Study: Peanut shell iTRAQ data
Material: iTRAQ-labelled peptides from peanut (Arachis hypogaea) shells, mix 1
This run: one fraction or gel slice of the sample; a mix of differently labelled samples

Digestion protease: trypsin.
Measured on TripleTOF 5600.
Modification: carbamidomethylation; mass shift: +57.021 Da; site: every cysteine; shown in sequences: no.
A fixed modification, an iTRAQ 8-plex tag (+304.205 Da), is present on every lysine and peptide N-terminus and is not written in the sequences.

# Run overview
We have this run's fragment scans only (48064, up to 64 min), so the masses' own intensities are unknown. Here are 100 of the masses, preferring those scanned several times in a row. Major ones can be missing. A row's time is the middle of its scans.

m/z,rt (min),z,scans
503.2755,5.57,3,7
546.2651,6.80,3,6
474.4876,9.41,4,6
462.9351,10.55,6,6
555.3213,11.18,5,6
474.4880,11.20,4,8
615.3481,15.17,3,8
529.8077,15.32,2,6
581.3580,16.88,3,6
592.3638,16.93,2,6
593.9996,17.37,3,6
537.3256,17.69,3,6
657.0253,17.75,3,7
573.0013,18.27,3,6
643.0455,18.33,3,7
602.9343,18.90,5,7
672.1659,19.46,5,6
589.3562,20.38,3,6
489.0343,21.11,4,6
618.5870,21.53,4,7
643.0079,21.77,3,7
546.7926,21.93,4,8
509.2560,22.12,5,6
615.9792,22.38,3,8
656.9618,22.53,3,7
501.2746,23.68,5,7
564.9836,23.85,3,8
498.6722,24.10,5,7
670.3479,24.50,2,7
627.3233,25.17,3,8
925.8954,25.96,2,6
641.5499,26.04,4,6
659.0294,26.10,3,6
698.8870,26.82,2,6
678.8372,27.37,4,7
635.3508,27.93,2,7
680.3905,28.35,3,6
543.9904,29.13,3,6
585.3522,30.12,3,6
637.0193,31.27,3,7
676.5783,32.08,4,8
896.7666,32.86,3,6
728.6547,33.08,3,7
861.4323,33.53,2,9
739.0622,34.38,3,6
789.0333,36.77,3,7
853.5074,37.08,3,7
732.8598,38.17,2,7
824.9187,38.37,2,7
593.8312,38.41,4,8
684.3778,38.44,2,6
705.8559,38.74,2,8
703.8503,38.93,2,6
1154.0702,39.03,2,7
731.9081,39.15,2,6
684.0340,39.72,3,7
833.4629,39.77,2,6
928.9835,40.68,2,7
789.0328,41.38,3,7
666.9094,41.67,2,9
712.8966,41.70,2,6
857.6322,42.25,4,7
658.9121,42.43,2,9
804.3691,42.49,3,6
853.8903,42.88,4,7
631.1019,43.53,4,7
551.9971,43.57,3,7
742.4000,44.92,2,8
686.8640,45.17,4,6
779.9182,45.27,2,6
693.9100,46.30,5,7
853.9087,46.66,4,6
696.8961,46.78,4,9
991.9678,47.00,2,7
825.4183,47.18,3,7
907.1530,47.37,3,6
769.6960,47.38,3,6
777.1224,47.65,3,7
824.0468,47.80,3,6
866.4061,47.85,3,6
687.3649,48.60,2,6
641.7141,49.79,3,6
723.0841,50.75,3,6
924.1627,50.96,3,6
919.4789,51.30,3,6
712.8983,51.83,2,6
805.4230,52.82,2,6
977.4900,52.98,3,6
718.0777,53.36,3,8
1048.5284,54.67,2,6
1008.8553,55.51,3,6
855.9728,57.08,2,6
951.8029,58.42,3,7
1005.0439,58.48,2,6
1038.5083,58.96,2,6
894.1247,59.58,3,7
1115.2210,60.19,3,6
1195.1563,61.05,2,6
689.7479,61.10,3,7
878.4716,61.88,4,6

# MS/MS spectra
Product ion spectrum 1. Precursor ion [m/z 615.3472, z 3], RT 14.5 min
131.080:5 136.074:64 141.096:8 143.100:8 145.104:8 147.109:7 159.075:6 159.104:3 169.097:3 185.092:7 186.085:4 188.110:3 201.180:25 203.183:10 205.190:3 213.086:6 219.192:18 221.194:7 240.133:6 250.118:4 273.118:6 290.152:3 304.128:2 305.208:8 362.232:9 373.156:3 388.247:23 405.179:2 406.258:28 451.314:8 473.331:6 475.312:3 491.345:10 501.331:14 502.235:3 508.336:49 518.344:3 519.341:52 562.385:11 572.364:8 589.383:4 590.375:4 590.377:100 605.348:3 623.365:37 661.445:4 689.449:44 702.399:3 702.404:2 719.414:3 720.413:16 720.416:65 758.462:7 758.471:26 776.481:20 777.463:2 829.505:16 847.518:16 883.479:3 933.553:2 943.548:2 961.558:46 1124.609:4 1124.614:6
Candidates, best first:
#1 TLAVSANYPDGK, 0.99
From: a variant or close relative of Lectin (Ahy_B09g098987, A0A444XSL0)
Ions assigned: 590.377 is b3; 720.416 is y4; 136.074 is imm(Y); 519.341 is b2; 508.336 is y2; 961.558 is b7; 689.449 is b4; 623.365 is y3; 406.258 is b1; 758.471 is b5-H2O; 776.481 is b5; 829.505 is b6-H2O; 847.518 is b6; 501.331 is b2-H2O; 562.385 is a3; 491.345 is a2; 572.364 is b3-H2O; 305.208 is tag ion; 451.314 is y1; 185.092 is internal-PD-CO; 213.086 is internal-PD; 159.075 is internal-SA; 1124.614 is b8; 273.118 is internal-SAN; 131.080 is internal-SA-CO; 186.085 is internal-AN; 605.348 is y3-H2O; 883.479 is y5; 943.548 is b7-H2O; 702.404 is y4-H2O

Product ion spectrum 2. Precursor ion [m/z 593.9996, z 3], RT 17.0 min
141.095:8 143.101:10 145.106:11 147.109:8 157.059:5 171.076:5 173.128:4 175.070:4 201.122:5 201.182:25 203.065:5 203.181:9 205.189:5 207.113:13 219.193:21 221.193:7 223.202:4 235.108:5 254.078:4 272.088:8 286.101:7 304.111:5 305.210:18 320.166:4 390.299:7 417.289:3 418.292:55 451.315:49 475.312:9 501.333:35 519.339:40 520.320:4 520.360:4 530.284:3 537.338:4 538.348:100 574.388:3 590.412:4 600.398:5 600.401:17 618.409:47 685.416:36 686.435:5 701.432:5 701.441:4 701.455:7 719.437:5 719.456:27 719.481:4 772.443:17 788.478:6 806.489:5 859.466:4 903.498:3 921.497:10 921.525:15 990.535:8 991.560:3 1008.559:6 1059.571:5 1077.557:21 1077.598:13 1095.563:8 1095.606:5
Candidates, best first:
#1 ITVTSDSSFSK, 0.99
From: Large ribosomal subunit protein eL22 (Ahy_A02g005028, A0A445E5G6)
Ions assigned: 538.348 is y2; 418.292 is b1; 451.315 is y1; 618.409 is b3; 519.339 is b2; 685.416 is y3; 501.333 is b2-H2O; 719.456 is b4; 1077.557 is b8-H2O; 305.210 is tag ion; 772.443 is y4; 600.401 is b3-H2O; 921.525 is b6; 207.113 is internal-SF-CO; 1095.563 is b8; 990.535 is b7-H2O; 390.299 is a1; 286.101 is internal-TSD-H2O; 701.455 is b4-H2O; 1008.559 is b7; 788.478 is b5-H2O; 304.111 is internal-TSD; 806.489 is b5; 203.065 is internal-SD; 201.122 is internal-TV; 157.059 is internal-SS-H2O; 235.108 is internal-SF; 173.128 is internal-TV-CO; 590.412 is a3; 859.466 is y5; 175.070 is internal-SS; 903.498 is b6-H2O

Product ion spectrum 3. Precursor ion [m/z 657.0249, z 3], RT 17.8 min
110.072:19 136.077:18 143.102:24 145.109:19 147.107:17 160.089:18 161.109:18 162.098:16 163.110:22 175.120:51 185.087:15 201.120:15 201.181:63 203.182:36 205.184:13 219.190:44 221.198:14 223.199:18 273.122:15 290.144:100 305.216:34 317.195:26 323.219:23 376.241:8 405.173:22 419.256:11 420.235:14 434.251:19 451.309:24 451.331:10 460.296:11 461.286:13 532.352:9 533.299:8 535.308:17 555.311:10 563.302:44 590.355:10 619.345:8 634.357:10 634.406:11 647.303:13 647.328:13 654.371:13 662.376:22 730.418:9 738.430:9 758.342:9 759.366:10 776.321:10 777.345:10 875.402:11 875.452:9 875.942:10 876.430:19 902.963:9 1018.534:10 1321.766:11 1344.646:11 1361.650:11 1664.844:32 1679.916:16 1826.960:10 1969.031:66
Candidates, best first:
#1 EEVKVEIEDDR, 0.99
From: SHSP domain-containing protein (Ahy_B07g087831, A0A444YD32)
Ions assigned: 290.144 is y2; 175.120 is y1; 563.302 is b2; 305.216 is tag ion; 662.376 is b3; 405.173 is y3; 434.251 is b1; 535.308 is a2; 1679.916 is b9; 273.122 is y2-NH3; 647.303 is y5; 654.371 is y8++; 875.402 is y7; 758.342 is y6-H2O

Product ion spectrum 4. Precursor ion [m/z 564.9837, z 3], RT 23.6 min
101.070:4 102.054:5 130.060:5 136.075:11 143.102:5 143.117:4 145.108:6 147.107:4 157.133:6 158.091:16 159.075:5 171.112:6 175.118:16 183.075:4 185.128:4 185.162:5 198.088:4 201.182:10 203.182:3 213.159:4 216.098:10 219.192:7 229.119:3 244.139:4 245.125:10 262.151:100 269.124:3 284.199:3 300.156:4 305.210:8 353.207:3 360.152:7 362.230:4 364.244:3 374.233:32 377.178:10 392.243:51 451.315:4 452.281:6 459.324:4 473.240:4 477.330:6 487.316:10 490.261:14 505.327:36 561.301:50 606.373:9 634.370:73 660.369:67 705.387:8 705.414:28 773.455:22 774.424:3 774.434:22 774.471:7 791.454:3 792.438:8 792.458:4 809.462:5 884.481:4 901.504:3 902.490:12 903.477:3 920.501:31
Candidates, best first:
#1 SIEASQIVALDSR, 0.99
From: Leucine aminopeptidase (Ahy_B09g099503, A0A444XUU8)
Ions assigned: 262.151 is y2; 634.370 is b3; 660.369 is y6; 392.243 is b1; 561.301 is y5; 505.327 is b2; 920.501 is b6; 705.414 is b4; 774.434 is b5-H2O; 773.455 is y7; 175.118 is y1; 158.091 is y1-NH3; 490.261 is y4; 902.490 is b6-H2O; 377.178 is y3; 245.125 is y2-NH3; 487.316 is b2-H2O; 216.098 is internal-SQ; 606.373 is a3; 305.210 is tag ion; 792.438 is b5; 360.152 is y3-NH3; 477.330 is a2; 171.112 is internal-VA; 157.133 is internal-AL-CO; 102.054 is imm(E); 159.075 is internal-AS; 300.156 is internal-ALD; 101.070 is imm(Q); 143.117 is internal-VA-CO; 213.159 is internal-IV; 473.240 is y4-NH3; 244.139 is y2-H2O; 198.088 is internal-SQ-H2O; 185.128 is internal-AL; 884.481 is y8-NH3; 901.504 is y8; 284.199 is internal-IVA; 903.477 is b6-NH3; 364.244 is a1; 229.119 is internal-LD

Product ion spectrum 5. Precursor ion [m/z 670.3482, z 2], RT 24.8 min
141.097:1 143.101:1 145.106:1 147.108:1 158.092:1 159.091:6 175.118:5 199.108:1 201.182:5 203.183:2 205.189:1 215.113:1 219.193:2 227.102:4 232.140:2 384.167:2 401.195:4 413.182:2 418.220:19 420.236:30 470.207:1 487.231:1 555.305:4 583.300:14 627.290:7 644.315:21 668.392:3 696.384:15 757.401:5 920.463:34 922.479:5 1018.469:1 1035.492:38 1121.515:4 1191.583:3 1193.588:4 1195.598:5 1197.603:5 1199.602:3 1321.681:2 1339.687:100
Candidates, best first:
#1 DYLPEWGR, 0.99
From: Alpha-methyl-mannoside-specific lectin (Q70DJ5)
Ions assigned: 1339.687 is parent; 920.463 is y7; 420.236 is b1; 644.315 is y5; 418.220 is y3; 696.384 is b3; 583.300 is b2; 627.290 is y5-NH3; 159.091 is imm(W); 922.479 is b5; 175.118 is y1; 757.401 is y6; 227.102 is internal-PE; 555.305 is a2; 401.195 is y3-NH3; 668.392 is a3; 413.182 is internal-PEW; 232.140 is y2; 215.113 is y2-NH3; 158.092 is y1-NH3; 199.108 is internal-PE-CO

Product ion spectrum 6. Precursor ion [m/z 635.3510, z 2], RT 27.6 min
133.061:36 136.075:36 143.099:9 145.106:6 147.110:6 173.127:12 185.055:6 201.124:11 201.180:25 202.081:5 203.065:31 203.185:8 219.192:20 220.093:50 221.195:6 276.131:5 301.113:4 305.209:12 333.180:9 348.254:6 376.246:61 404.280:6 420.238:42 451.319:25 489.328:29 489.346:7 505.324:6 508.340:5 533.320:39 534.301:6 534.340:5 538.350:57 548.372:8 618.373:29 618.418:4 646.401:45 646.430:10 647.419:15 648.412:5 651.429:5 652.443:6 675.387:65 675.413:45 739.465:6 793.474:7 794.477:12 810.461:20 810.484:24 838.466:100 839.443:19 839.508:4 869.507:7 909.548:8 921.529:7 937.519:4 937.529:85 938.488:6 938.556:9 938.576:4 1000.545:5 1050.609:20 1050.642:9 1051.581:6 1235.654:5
Candidates, best first:
#1 AIEGYVLSN, 0.99
From: Ara h 8 allergen isoform (Ahy_Scaffold6g108211, B0YIU5)
Ions assigned: 838.466 is b5; 937.529 is b6; 675.387 is b4; 376.246 is b1; 220.093 is y2; 136.075 is imm(Y); 133.061 is y1; 203.065 is y2-NH3; 489.328 is b2; 618.373 is b3; 810.461 is a5; 1050.609 is b7; 305.209 is tag ion; 173.127 is internal-LS-CO; 201.124 is internal-LS; 333.180 is y3; 348.254 is a1; 202.081 is y2-H2O

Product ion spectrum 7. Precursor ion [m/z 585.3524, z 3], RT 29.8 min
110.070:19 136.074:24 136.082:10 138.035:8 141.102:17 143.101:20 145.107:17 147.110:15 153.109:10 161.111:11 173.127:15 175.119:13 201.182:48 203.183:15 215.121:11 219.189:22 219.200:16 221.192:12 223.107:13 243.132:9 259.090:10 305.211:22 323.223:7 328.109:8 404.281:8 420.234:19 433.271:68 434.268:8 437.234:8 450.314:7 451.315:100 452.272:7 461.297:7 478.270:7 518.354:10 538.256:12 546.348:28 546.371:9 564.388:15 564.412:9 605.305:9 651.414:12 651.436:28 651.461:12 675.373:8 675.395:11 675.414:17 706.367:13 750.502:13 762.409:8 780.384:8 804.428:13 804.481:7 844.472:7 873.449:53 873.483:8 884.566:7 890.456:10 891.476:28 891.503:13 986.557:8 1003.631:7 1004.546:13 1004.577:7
Candidates, best first:
#1 QIEESLVSLK, 0.99
From: Major facilitator superfamily (MFS) profile domain-containing protein (Ahy_B03g068351, A0A445A9K9)
Ions assigned: 451.315 is y1; 433.271 is b1; 873.449 is b5-H2O; 891.476 is b5; 651.436 is y3; 546.348 is b2; 305.211 is tag ion; 1004.546 is b6; 804.428 is b4; 750.502 is y4; 675.395 is b3; 518.354 is a2; 564.412 is y2; 986.557 is b6-H2O

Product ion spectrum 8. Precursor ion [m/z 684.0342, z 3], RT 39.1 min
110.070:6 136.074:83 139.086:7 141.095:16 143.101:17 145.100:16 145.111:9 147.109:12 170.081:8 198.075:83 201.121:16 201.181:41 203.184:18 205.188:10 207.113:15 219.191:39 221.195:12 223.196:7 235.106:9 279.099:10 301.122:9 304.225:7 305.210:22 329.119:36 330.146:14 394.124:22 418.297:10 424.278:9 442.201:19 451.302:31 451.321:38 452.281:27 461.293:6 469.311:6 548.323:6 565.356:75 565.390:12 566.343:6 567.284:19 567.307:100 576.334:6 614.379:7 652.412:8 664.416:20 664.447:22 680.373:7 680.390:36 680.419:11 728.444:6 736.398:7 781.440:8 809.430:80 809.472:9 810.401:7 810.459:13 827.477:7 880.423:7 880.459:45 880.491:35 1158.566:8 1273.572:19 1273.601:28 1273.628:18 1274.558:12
Candidates, best first:
#1 FDLEAYDDLVNK, 0.99
From: 4-hydroxy-tetrahydrodipicolinate synthase (Ahy_A02g005312, A0A445E6E9)
Ions assigned: 567.307 is b2; 136.074 is imm(Y); 809.430 is b4; 565.356 is y2; 880.459 is b5; 451.321 is y1; 680.390 is b3; 1273.601 is b8; 452.281 is b1; 394.124 is internal-YDD; 305.210 is tag ion; 664.416 is y3; 207.113 is internal-AY-CO; 279.099 is internal-YD; 235.106 is internal-AY; 424.278 is a1; 781.440 is a4; 1158.566 is b7

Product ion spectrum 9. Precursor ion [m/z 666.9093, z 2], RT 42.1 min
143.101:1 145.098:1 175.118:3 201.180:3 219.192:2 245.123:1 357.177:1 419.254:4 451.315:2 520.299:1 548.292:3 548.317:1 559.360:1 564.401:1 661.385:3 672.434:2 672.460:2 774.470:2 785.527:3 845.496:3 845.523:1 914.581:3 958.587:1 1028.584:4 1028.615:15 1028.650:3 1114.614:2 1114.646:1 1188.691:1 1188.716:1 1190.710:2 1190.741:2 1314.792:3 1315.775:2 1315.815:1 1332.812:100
Candidates, best first:
#1 NEILALLSR, 0.99
From: Sucrose synthase (Ahy_A01g001757, A0A445EPP4)
Ions assigned: 1332.812 is parent; 419.254 is b1; 785.527 is y7; 175.118 is y1; 661.385 is b3; 548.292 is b2; 845.496 is b5; 914.581 is y8; 774.470 is b4; 672.434 is y6; 245.123 is y2-NH3; 559.360 is y5; 958.587 is b6; 520.299 is a2

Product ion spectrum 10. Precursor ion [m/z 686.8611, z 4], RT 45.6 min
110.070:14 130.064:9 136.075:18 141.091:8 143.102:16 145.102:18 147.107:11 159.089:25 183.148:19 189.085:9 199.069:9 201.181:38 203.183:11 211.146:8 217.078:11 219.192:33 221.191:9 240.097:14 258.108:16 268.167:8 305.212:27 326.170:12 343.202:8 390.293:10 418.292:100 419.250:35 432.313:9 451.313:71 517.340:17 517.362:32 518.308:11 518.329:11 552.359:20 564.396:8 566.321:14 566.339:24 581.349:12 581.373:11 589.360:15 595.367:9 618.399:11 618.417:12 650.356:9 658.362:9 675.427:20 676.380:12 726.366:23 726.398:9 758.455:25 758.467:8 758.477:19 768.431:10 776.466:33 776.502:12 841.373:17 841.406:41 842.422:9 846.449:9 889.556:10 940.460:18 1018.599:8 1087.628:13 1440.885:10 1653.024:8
Candidates, best first:
#1 IVTGTLESLSEQELVDCDK, 0.99
From: Cysteine proteinase (Ahy_A07g034559, A0A445CC66)
Ions assigned: 418.292 is b1; 451.313 is y1; 776.466 is b5; 517.362 is b2; 566.339 is y2; 726.366 is y3; 675.427 is b4; 940.460 is y5; 1087.628 is b8-H2O; 889.556 is b6; 390.293 is a1; 1018.599 is b7; 758.467 is b5-H2O

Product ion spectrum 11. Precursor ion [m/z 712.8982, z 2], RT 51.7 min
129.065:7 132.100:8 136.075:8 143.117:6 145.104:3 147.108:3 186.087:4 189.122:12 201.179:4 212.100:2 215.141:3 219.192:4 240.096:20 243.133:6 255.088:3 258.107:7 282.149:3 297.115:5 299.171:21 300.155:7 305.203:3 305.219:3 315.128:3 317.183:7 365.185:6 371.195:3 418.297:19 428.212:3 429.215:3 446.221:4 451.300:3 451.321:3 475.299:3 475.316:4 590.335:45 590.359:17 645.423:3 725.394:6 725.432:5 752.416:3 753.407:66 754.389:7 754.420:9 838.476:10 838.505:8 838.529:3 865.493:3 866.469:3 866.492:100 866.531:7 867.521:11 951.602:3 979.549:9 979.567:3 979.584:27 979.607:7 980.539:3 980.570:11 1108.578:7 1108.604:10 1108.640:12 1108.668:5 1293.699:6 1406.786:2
Candidates, best first:
#1 LGDYLIEQGL, 0.99
From: a variant or close relative of Profilin (Ahy_B05g074696, A0A444YZM4)
Ions assigned: 866.492 is b5; 753.407 is b4; 590.335 is b3; 979.584 is b6; 299.171 is y3-H2O; 240.096 is internal-EQ-H2O; 418.297 is b1; 189.122 is y2; 1108.604 is b7; 136.075 is imm(Y); 132.100 is y1; 317.183 is y3; 258.107 is internal-EQ; 300.155 is y3-NH3; 1293.699 is b9; 243.133 is internal-IE; 475.316 is b2; 186.087 is internal-QG; 446.221 is y4; 315.128 is internal-EQG; 428.212 is y4-H2O

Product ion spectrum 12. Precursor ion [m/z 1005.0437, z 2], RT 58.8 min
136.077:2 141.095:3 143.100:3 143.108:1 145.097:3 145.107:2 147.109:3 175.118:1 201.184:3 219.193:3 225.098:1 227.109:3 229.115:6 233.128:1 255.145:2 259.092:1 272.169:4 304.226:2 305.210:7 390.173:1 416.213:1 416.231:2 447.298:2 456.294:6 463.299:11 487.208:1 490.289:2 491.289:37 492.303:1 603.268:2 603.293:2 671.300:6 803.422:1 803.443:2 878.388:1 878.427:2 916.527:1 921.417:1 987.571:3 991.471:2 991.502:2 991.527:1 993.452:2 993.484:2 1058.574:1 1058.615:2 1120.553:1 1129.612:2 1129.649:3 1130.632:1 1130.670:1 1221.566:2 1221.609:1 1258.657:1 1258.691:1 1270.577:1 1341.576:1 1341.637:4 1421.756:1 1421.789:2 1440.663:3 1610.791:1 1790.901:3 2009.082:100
Candidates, best first:
#1 WPYEAAAIAFEAIPR, 0.99
From: T-complex protein 1 subunit gamma (Ahy_B09g097473, A0A444XPS3)
Ions assigned: 2009.082 is parent; 491.289 is b1; 463.299 is a1; 456.294 is y4; 272.169 is y2; 1129.649 is y11; 987.571 is y9; 1058.615 is y10; 803.443 is y7; 136.077 is imm(Y); 255.145 is y2-NH3; 1258.691 is y12; 175.118 is y1; 916.527 is y8; 1421.756 is y13

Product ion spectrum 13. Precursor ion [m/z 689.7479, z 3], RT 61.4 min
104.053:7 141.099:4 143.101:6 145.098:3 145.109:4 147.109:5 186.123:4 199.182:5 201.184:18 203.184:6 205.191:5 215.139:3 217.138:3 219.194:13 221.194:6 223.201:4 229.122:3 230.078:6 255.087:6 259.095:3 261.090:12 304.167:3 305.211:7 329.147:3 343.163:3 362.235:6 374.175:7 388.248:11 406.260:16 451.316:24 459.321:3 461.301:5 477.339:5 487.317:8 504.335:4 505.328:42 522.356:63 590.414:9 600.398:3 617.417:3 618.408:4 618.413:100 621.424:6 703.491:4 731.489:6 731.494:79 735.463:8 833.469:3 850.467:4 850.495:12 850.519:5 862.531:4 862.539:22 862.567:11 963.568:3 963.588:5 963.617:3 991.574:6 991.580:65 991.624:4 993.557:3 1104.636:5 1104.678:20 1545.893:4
Candidates, best first:
#1 TVLIMELIN(+0.98)NVAK, 0.95
From: ATP synthase subunit beta (Ahy_A09g042123, A0A444XW77)
Ions assigned: 618.413 is b3; 731.494 is b4; 991.580 is b6; 522.356 is y2; 505.328 is b2; 451.316 is y1; 862.539 is b5; 1104.678 is b7; 406.260 is b1; 261.090 is internal-ME; 850.495 is y5; 590.414 is a3; 735.463 is y4; 487.317 is b2-H2O; 374.175 is internal-IME; 104.053 is imm(M); 305.211 is tag ion; 230.078 is internal-N(+0.98)N; 621.424 is y3; 963.588 is a6; 477.339 is a2; 1545.893 is b11; 343.163 is internal-IN(+0.98)N; 963.568 is y6; 600.398 is b3-H2O; 833.469 is y5-NH3; 329.147 is internal-N(+0.98)NV

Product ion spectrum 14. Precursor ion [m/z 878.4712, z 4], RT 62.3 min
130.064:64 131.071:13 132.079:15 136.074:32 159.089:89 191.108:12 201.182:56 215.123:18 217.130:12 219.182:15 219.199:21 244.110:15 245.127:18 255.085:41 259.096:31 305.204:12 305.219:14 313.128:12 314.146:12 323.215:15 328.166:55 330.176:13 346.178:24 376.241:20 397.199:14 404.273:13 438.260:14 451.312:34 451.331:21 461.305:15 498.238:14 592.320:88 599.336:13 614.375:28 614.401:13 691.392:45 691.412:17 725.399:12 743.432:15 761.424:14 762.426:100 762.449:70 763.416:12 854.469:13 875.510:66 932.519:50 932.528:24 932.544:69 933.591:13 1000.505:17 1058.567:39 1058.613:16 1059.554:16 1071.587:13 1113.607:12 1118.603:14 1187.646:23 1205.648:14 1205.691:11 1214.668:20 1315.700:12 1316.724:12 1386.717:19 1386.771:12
Candidates, best first:
#1 ATDVALGWSVALGSPFTFATTLEQEYK, 0.99
From: Ketol-acid reductoisomerase, chloroplastic (Ahy_A08g039902, A0A445BXM8)
Ions assigned: 762.426 is b5; 592.320 is b3; 875.510 is b6; 691.392 is b4; 451.312 is y1; 136.074 is imm(Y); 614.375 is y2; 932.528 is b7; 1187.646 is b9-H2O; 1214.668 is y7; 1386.717 is y9; 1059.554 is y16-H2O++; 743.432 is y3; 1205.648 is b9; 1118.603 is b8; 854.469 is y4-NH3; 1113.607 is y6; 1315.700 is y8

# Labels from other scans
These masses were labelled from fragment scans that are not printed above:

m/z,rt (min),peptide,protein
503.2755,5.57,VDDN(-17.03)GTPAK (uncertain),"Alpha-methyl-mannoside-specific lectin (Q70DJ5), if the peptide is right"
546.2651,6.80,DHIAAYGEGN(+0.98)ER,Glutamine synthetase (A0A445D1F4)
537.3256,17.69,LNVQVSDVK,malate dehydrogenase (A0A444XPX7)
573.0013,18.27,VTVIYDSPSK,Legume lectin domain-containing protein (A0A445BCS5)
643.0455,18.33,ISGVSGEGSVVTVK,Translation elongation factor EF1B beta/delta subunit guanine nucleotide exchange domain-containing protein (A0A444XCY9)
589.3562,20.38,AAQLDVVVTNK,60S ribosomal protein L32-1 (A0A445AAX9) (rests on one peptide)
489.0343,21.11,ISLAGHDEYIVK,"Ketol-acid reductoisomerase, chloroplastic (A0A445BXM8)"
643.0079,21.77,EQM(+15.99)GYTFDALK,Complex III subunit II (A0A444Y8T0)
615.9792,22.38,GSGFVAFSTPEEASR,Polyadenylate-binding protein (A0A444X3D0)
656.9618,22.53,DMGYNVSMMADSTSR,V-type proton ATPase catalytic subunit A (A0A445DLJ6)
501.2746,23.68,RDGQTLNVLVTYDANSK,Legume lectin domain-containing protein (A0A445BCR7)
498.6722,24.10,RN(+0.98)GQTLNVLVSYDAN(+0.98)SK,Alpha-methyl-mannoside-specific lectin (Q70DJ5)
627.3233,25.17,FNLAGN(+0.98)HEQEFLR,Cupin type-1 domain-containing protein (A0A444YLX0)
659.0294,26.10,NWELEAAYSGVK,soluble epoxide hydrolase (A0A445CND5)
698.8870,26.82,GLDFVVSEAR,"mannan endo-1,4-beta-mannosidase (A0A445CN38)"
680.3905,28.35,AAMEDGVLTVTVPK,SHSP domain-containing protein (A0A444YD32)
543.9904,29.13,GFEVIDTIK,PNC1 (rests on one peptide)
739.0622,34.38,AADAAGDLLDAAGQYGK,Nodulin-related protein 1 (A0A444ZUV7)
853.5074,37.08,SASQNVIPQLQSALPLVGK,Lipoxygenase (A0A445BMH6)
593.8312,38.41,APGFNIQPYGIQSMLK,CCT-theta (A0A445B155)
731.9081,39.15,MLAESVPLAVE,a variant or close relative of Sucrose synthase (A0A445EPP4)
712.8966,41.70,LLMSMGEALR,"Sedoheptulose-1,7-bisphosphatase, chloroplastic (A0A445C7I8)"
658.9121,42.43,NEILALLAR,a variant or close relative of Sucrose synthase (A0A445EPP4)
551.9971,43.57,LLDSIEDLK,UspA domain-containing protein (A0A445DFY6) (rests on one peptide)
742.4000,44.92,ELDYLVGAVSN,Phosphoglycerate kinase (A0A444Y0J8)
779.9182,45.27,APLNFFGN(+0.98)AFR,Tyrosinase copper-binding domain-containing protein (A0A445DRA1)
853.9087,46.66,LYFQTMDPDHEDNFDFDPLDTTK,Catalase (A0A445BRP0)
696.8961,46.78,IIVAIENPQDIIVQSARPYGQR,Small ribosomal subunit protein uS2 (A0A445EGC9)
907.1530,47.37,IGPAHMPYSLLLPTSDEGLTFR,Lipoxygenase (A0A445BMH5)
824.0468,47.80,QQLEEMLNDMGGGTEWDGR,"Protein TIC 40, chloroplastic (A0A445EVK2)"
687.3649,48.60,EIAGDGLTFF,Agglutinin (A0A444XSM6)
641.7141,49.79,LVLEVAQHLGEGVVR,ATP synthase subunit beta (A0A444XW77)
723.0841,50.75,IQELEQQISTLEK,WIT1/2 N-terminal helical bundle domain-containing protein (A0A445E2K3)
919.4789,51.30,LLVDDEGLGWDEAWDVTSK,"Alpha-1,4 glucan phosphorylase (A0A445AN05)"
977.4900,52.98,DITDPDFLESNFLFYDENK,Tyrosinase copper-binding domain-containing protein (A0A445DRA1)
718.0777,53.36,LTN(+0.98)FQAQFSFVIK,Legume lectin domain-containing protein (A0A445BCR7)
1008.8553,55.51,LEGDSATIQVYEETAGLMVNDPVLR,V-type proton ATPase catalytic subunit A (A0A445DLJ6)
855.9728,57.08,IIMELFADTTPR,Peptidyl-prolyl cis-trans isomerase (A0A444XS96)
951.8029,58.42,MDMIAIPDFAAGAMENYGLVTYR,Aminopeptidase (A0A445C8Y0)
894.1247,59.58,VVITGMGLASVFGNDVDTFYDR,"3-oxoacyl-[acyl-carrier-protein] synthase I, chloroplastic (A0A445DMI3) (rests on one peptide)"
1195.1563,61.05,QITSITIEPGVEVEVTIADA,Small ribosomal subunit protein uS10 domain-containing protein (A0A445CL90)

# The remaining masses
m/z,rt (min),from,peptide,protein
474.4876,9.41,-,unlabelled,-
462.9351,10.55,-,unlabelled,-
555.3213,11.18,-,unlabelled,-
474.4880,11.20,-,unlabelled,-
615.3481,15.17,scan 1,TLAVSANYPDGK,a variant or close relative of Lectin (A0A444XSL0)
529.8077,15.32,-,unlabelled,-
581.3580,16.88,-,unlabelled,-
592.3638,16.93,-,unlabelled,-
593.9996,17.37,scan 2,ITVTSDSSFSK,Large ribosomal subunit protein eL22 (A0A445E5G6)
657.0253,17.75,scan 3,EEVKVEIEDDR,SHSP domain-containing protein (A0A444YD32)
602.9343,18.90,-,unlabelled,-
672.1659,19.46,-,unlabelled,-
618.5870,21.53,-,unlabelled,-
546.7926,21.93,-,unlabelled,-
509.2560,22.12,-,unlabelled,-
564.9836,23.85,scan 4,SIEASQIVALDSR,Leucine aminopeptidase (A0A444XUU8)
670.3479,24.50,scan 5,DYLPEWGR,Alpha-methyl-mannoside-specific lectin (Q70DJ5)
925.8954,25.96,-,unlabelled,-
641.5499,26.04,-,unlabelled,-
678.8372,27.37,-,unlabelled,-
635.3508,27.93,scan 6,AIEGYVLSN,Ara h 8 allergen isoform (B0YIU5)
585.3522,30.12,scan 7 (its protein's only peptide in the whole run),QIEESLVSLK,Major facilitator superfamily (MFS) profile domain-containing protein (A0A445A9K9) (rests on one peptide)
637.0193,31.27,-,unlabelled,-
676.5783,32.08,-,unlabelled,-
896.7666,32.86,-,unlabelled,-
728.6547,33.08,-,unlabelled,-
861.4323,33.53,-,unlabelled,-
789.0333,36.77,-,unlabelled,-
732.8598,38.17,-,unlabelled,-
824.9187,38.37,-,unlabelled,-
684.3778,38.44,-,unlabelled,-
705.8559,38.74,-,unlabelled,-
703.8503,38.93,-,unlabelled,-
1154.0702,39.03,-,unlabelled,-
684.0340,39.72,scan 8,FDLEAYDDLVNK,4-hydroxy-tetrahydrodipicolinate synthase (A0A445E6E9)
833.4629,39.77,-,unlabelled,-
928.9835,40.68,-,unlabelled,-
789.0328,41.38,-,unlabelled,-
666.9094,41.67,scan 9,NEILALLSR,Sucrose synthase (A0A445EPP4)
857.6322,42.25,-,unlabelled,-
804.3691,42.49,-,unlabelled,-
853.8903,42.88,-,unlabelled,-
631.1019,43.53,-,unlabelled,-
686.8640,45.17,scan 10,IVTGTLESLSEQELVDCDK,Cysteine proteinase (A0A445CC66)
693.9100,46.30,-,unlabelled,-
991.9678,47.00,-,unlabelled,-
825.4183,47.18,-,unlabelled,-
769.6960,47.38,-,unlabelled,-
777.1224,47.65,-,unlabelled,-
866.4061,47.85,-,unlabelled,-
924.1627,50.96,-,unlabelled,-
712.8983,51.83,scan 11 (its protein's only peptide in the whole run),LGDYLIEQGL,a variant or close relative of Profilin (A0A444YZM4) (rests on one peptide)
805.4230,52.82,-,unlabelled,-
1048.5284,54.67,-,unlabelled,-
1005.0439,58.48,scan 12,WPYEAAAIAFEAIPR,T-complex protein 1 subunit gamma (A0A444XPS3)
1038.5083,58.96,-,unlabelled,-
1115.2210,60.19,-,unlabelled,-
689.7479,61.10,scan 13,TVLIMELIN(+0.98)NVAK,ATP synthase subunit beta (A0A444XW77)
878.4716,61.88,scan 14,ATDVALGWSVALGSPFTFATTLEQEYK,"Ketol-acid reductoisomerase, chloroplastic (A0A445BXM8)"

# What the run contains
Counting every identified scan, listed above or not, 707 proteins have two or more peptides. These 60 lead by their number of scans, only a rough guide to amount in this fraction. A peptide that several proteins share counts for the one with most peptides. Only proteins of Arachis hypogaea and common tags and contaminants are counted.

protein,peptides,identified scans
Alpha-methyl-mannoside-specific lectin (Q70DJ5),20,588
"Legume lectin domain-containing protein (Ahy_A09g041438, A0A445BCR7)",11,326
"Uncharacterized protein (DS421_19g665770, A0A6B9VBK0)",9,172
"Cupin type-1 domain-containing protein (Ahy_B06g081740, A0A444YLX0)",25,156
"Lectin (Ahy_B09g098987, A0A444XSL0)",20,133
"Phosphoglycerate kinase (Ahy_B08g090732, A0A444Y0J8)",5,101
"Legume lectin domain-containing protein (Ahy_A07g036504, A0A445CGB9)",4,80
"Lipoxygenase (Ahy_A09g045482, A0A445BMH6)",17,69
"Lipoxygenase (Ahy_A09g045487, A0A445BMH5)",15,69
"Tr-type G domain-containing protein (Ahy_A07g035773, A0A445CEE0)",9,67
"Uncharacterized protein (Ahy_B04g069270, A0A444ZC42)",4,55
"Cysteine proteinase (Ahy_A06g030910, A0A445CXS3)",6,54
"Actin (Ahy_A05g023586, A0A445D3V7)",12,53
"Catalase (Ahy_A08g037744, A0A445BRP0)",10,53
"33 kDa subunit of oxygen evolving system of photosystem II (Ahy_A07g031238, A0A445C3D7)",4,53
"Sucrose synthase (Ahy_A01g001757, A0A445EPP4)",15,50
"phosphopyruvate hydratase (Ahy_B10g105156, A0A444X7E6)",4,50
"Ara h 8 allergen isoform (Ahy_Scaffold6g108211, B0YIU5)",3,48
"ATP synthase subunit beta (Ahy_A09g042123, A0A444XW77)",13,47
"HMA domain-containing protein (Ahy_A02g008414, A0A445EEB0)",3,47
"Malic enzyme (Ahy_A05g023259, A0A445D2W2)",3,40
"argininosuccinate synthase (Ahy_B04g071220, A0A444ZK96)",6,39
Mannose/glucose-binding lectin (B4UWC8),3,38
Iso-Ara h3 (Q0GM57),5,36
"Legume lectin domain-containing protein (Ahy_A07g036498, A0A445CGD5)",5,36
"Triosephosphate isomerase (Ahy_A06g028368, A0A445CR15)",7,35
"phosphopyruvate hydratase (Ahy_B06g082926, A0A444YP26)",5,34
"Alpha-1,4 glucan phosphorylase (Ahy_A10g047551, A0A445B2U3)",8,33
"Translation elongation factor EF1B beta/delta subunit guanine nucleotide exchange domain-containing protein (Ahy_B09g095099, A0A444XCY9)",4,33
"V-type proton ATPase catalytic subunit A (Ahy_A04g021649, A0A445DLJ6)",7,32
"Legume lectin domain-containing protein (Ahy_A09g041435, A0A445BCS5)",10,31
"Fructose-bisphosphate aldolase (Ahy_A07g032979, T2B9M0)",6,31
"Glutamine synthetase (Ahy_A05g022752, A0A445D1F4)",6,31
"Allergen Ara h 1, clone P17 (P43237)",5,31
"Polyadenylate-binding protein (Ahy_B10g103251, A0A444X3D0)",8,30
"malate dehydrogenase (Ahy_B09g097821, A0A444XPX7)",6,30
"Tyrosinase copper-binding domain-containing protein (Ahy_A03g011634, A0A445DRA1)",4,29
"Formate dehydrogenase, mitochondrial (Ahy_A05g022553, A0A444Z225)",4,29
"Peptidyl-prolyl cis-trans isomerase (CYC, G9HPX8)",4,29
"Uncharacterized protein (Ahy_A04g017068, A0A445D9V5)",2,29
"Leucine aminopeptidase (Ahy_B09g099503, A0A444XUU8)",5,28
"Tyrosinase copper-binding domain-containing protein (Ahy_B03g063277, A0A444ZWV1)",8,27
"ADP,ATP carrier protein (Ahy_A08g040348, A0A445BYZ0)",5,27
"Histidine kinase/HSP90-like ATPase domain-containing protein (Ahy_A07g031110, A0A445C2X2)",10,26
"Ketol-acid reductoisomerase, chloroplastic (Ahy_A08g039902, A0A445BXM8)",5,26
"5-methyltetrahydropteroyltriglutamate--homocysteine S-methyltransferase (Ahy_B06g084100, A0A444YR86)",8,25
"Aminopeptidase (Ahy_A07g033251, A0A445C8Y0)",7,25
"Tubulin beta chain (Ahy_B02g060954, A0A445AJN6)",9,24
"Uncharacterized protein (Ahy_A04g017726, A0A444ZQ84)",5,24
"NAD-dependent epimerase/dehydratase domain-containing protein (Ahy_B01g051712, A0A445AMQ8)",7,23
"Malate dehydrogenase (Ahy_B03g066347, A0A445A3S6)",4,23
"aconitate hydratase (Ahy_A08g039624, A0A445BWT0)",9,22
"phosphoenolpyruvate carboxylase (PEPC3, C9W979)",8,22
"Ribulose bisphosphate carboxylase large chain (Ahy_B02g059664, A0A445AH34)",7,22
"Dihydrolipoyl dehydrogenase (Ahy_B01g055422, A0A445AW73)",6,22
"Calreticulin (Ahy_A09g044816, A0A445BKU9)",5,22
"60S acidic ribosomal protein P0 (Ahy_B06g085769, A0A444YVI6)",5,22
"lactoylglutathione lyase (Ahy_A01g000788, A0A445EL39)",5,22
"Isocitrate dehydrogenase [NADP] (Ahy_A07g032256, A0A444YCA5)",4,22
"UTP--glucose-1-phosphate uridylyltransferase (Ahy_A03g011249, A0A445DQ58)",3,22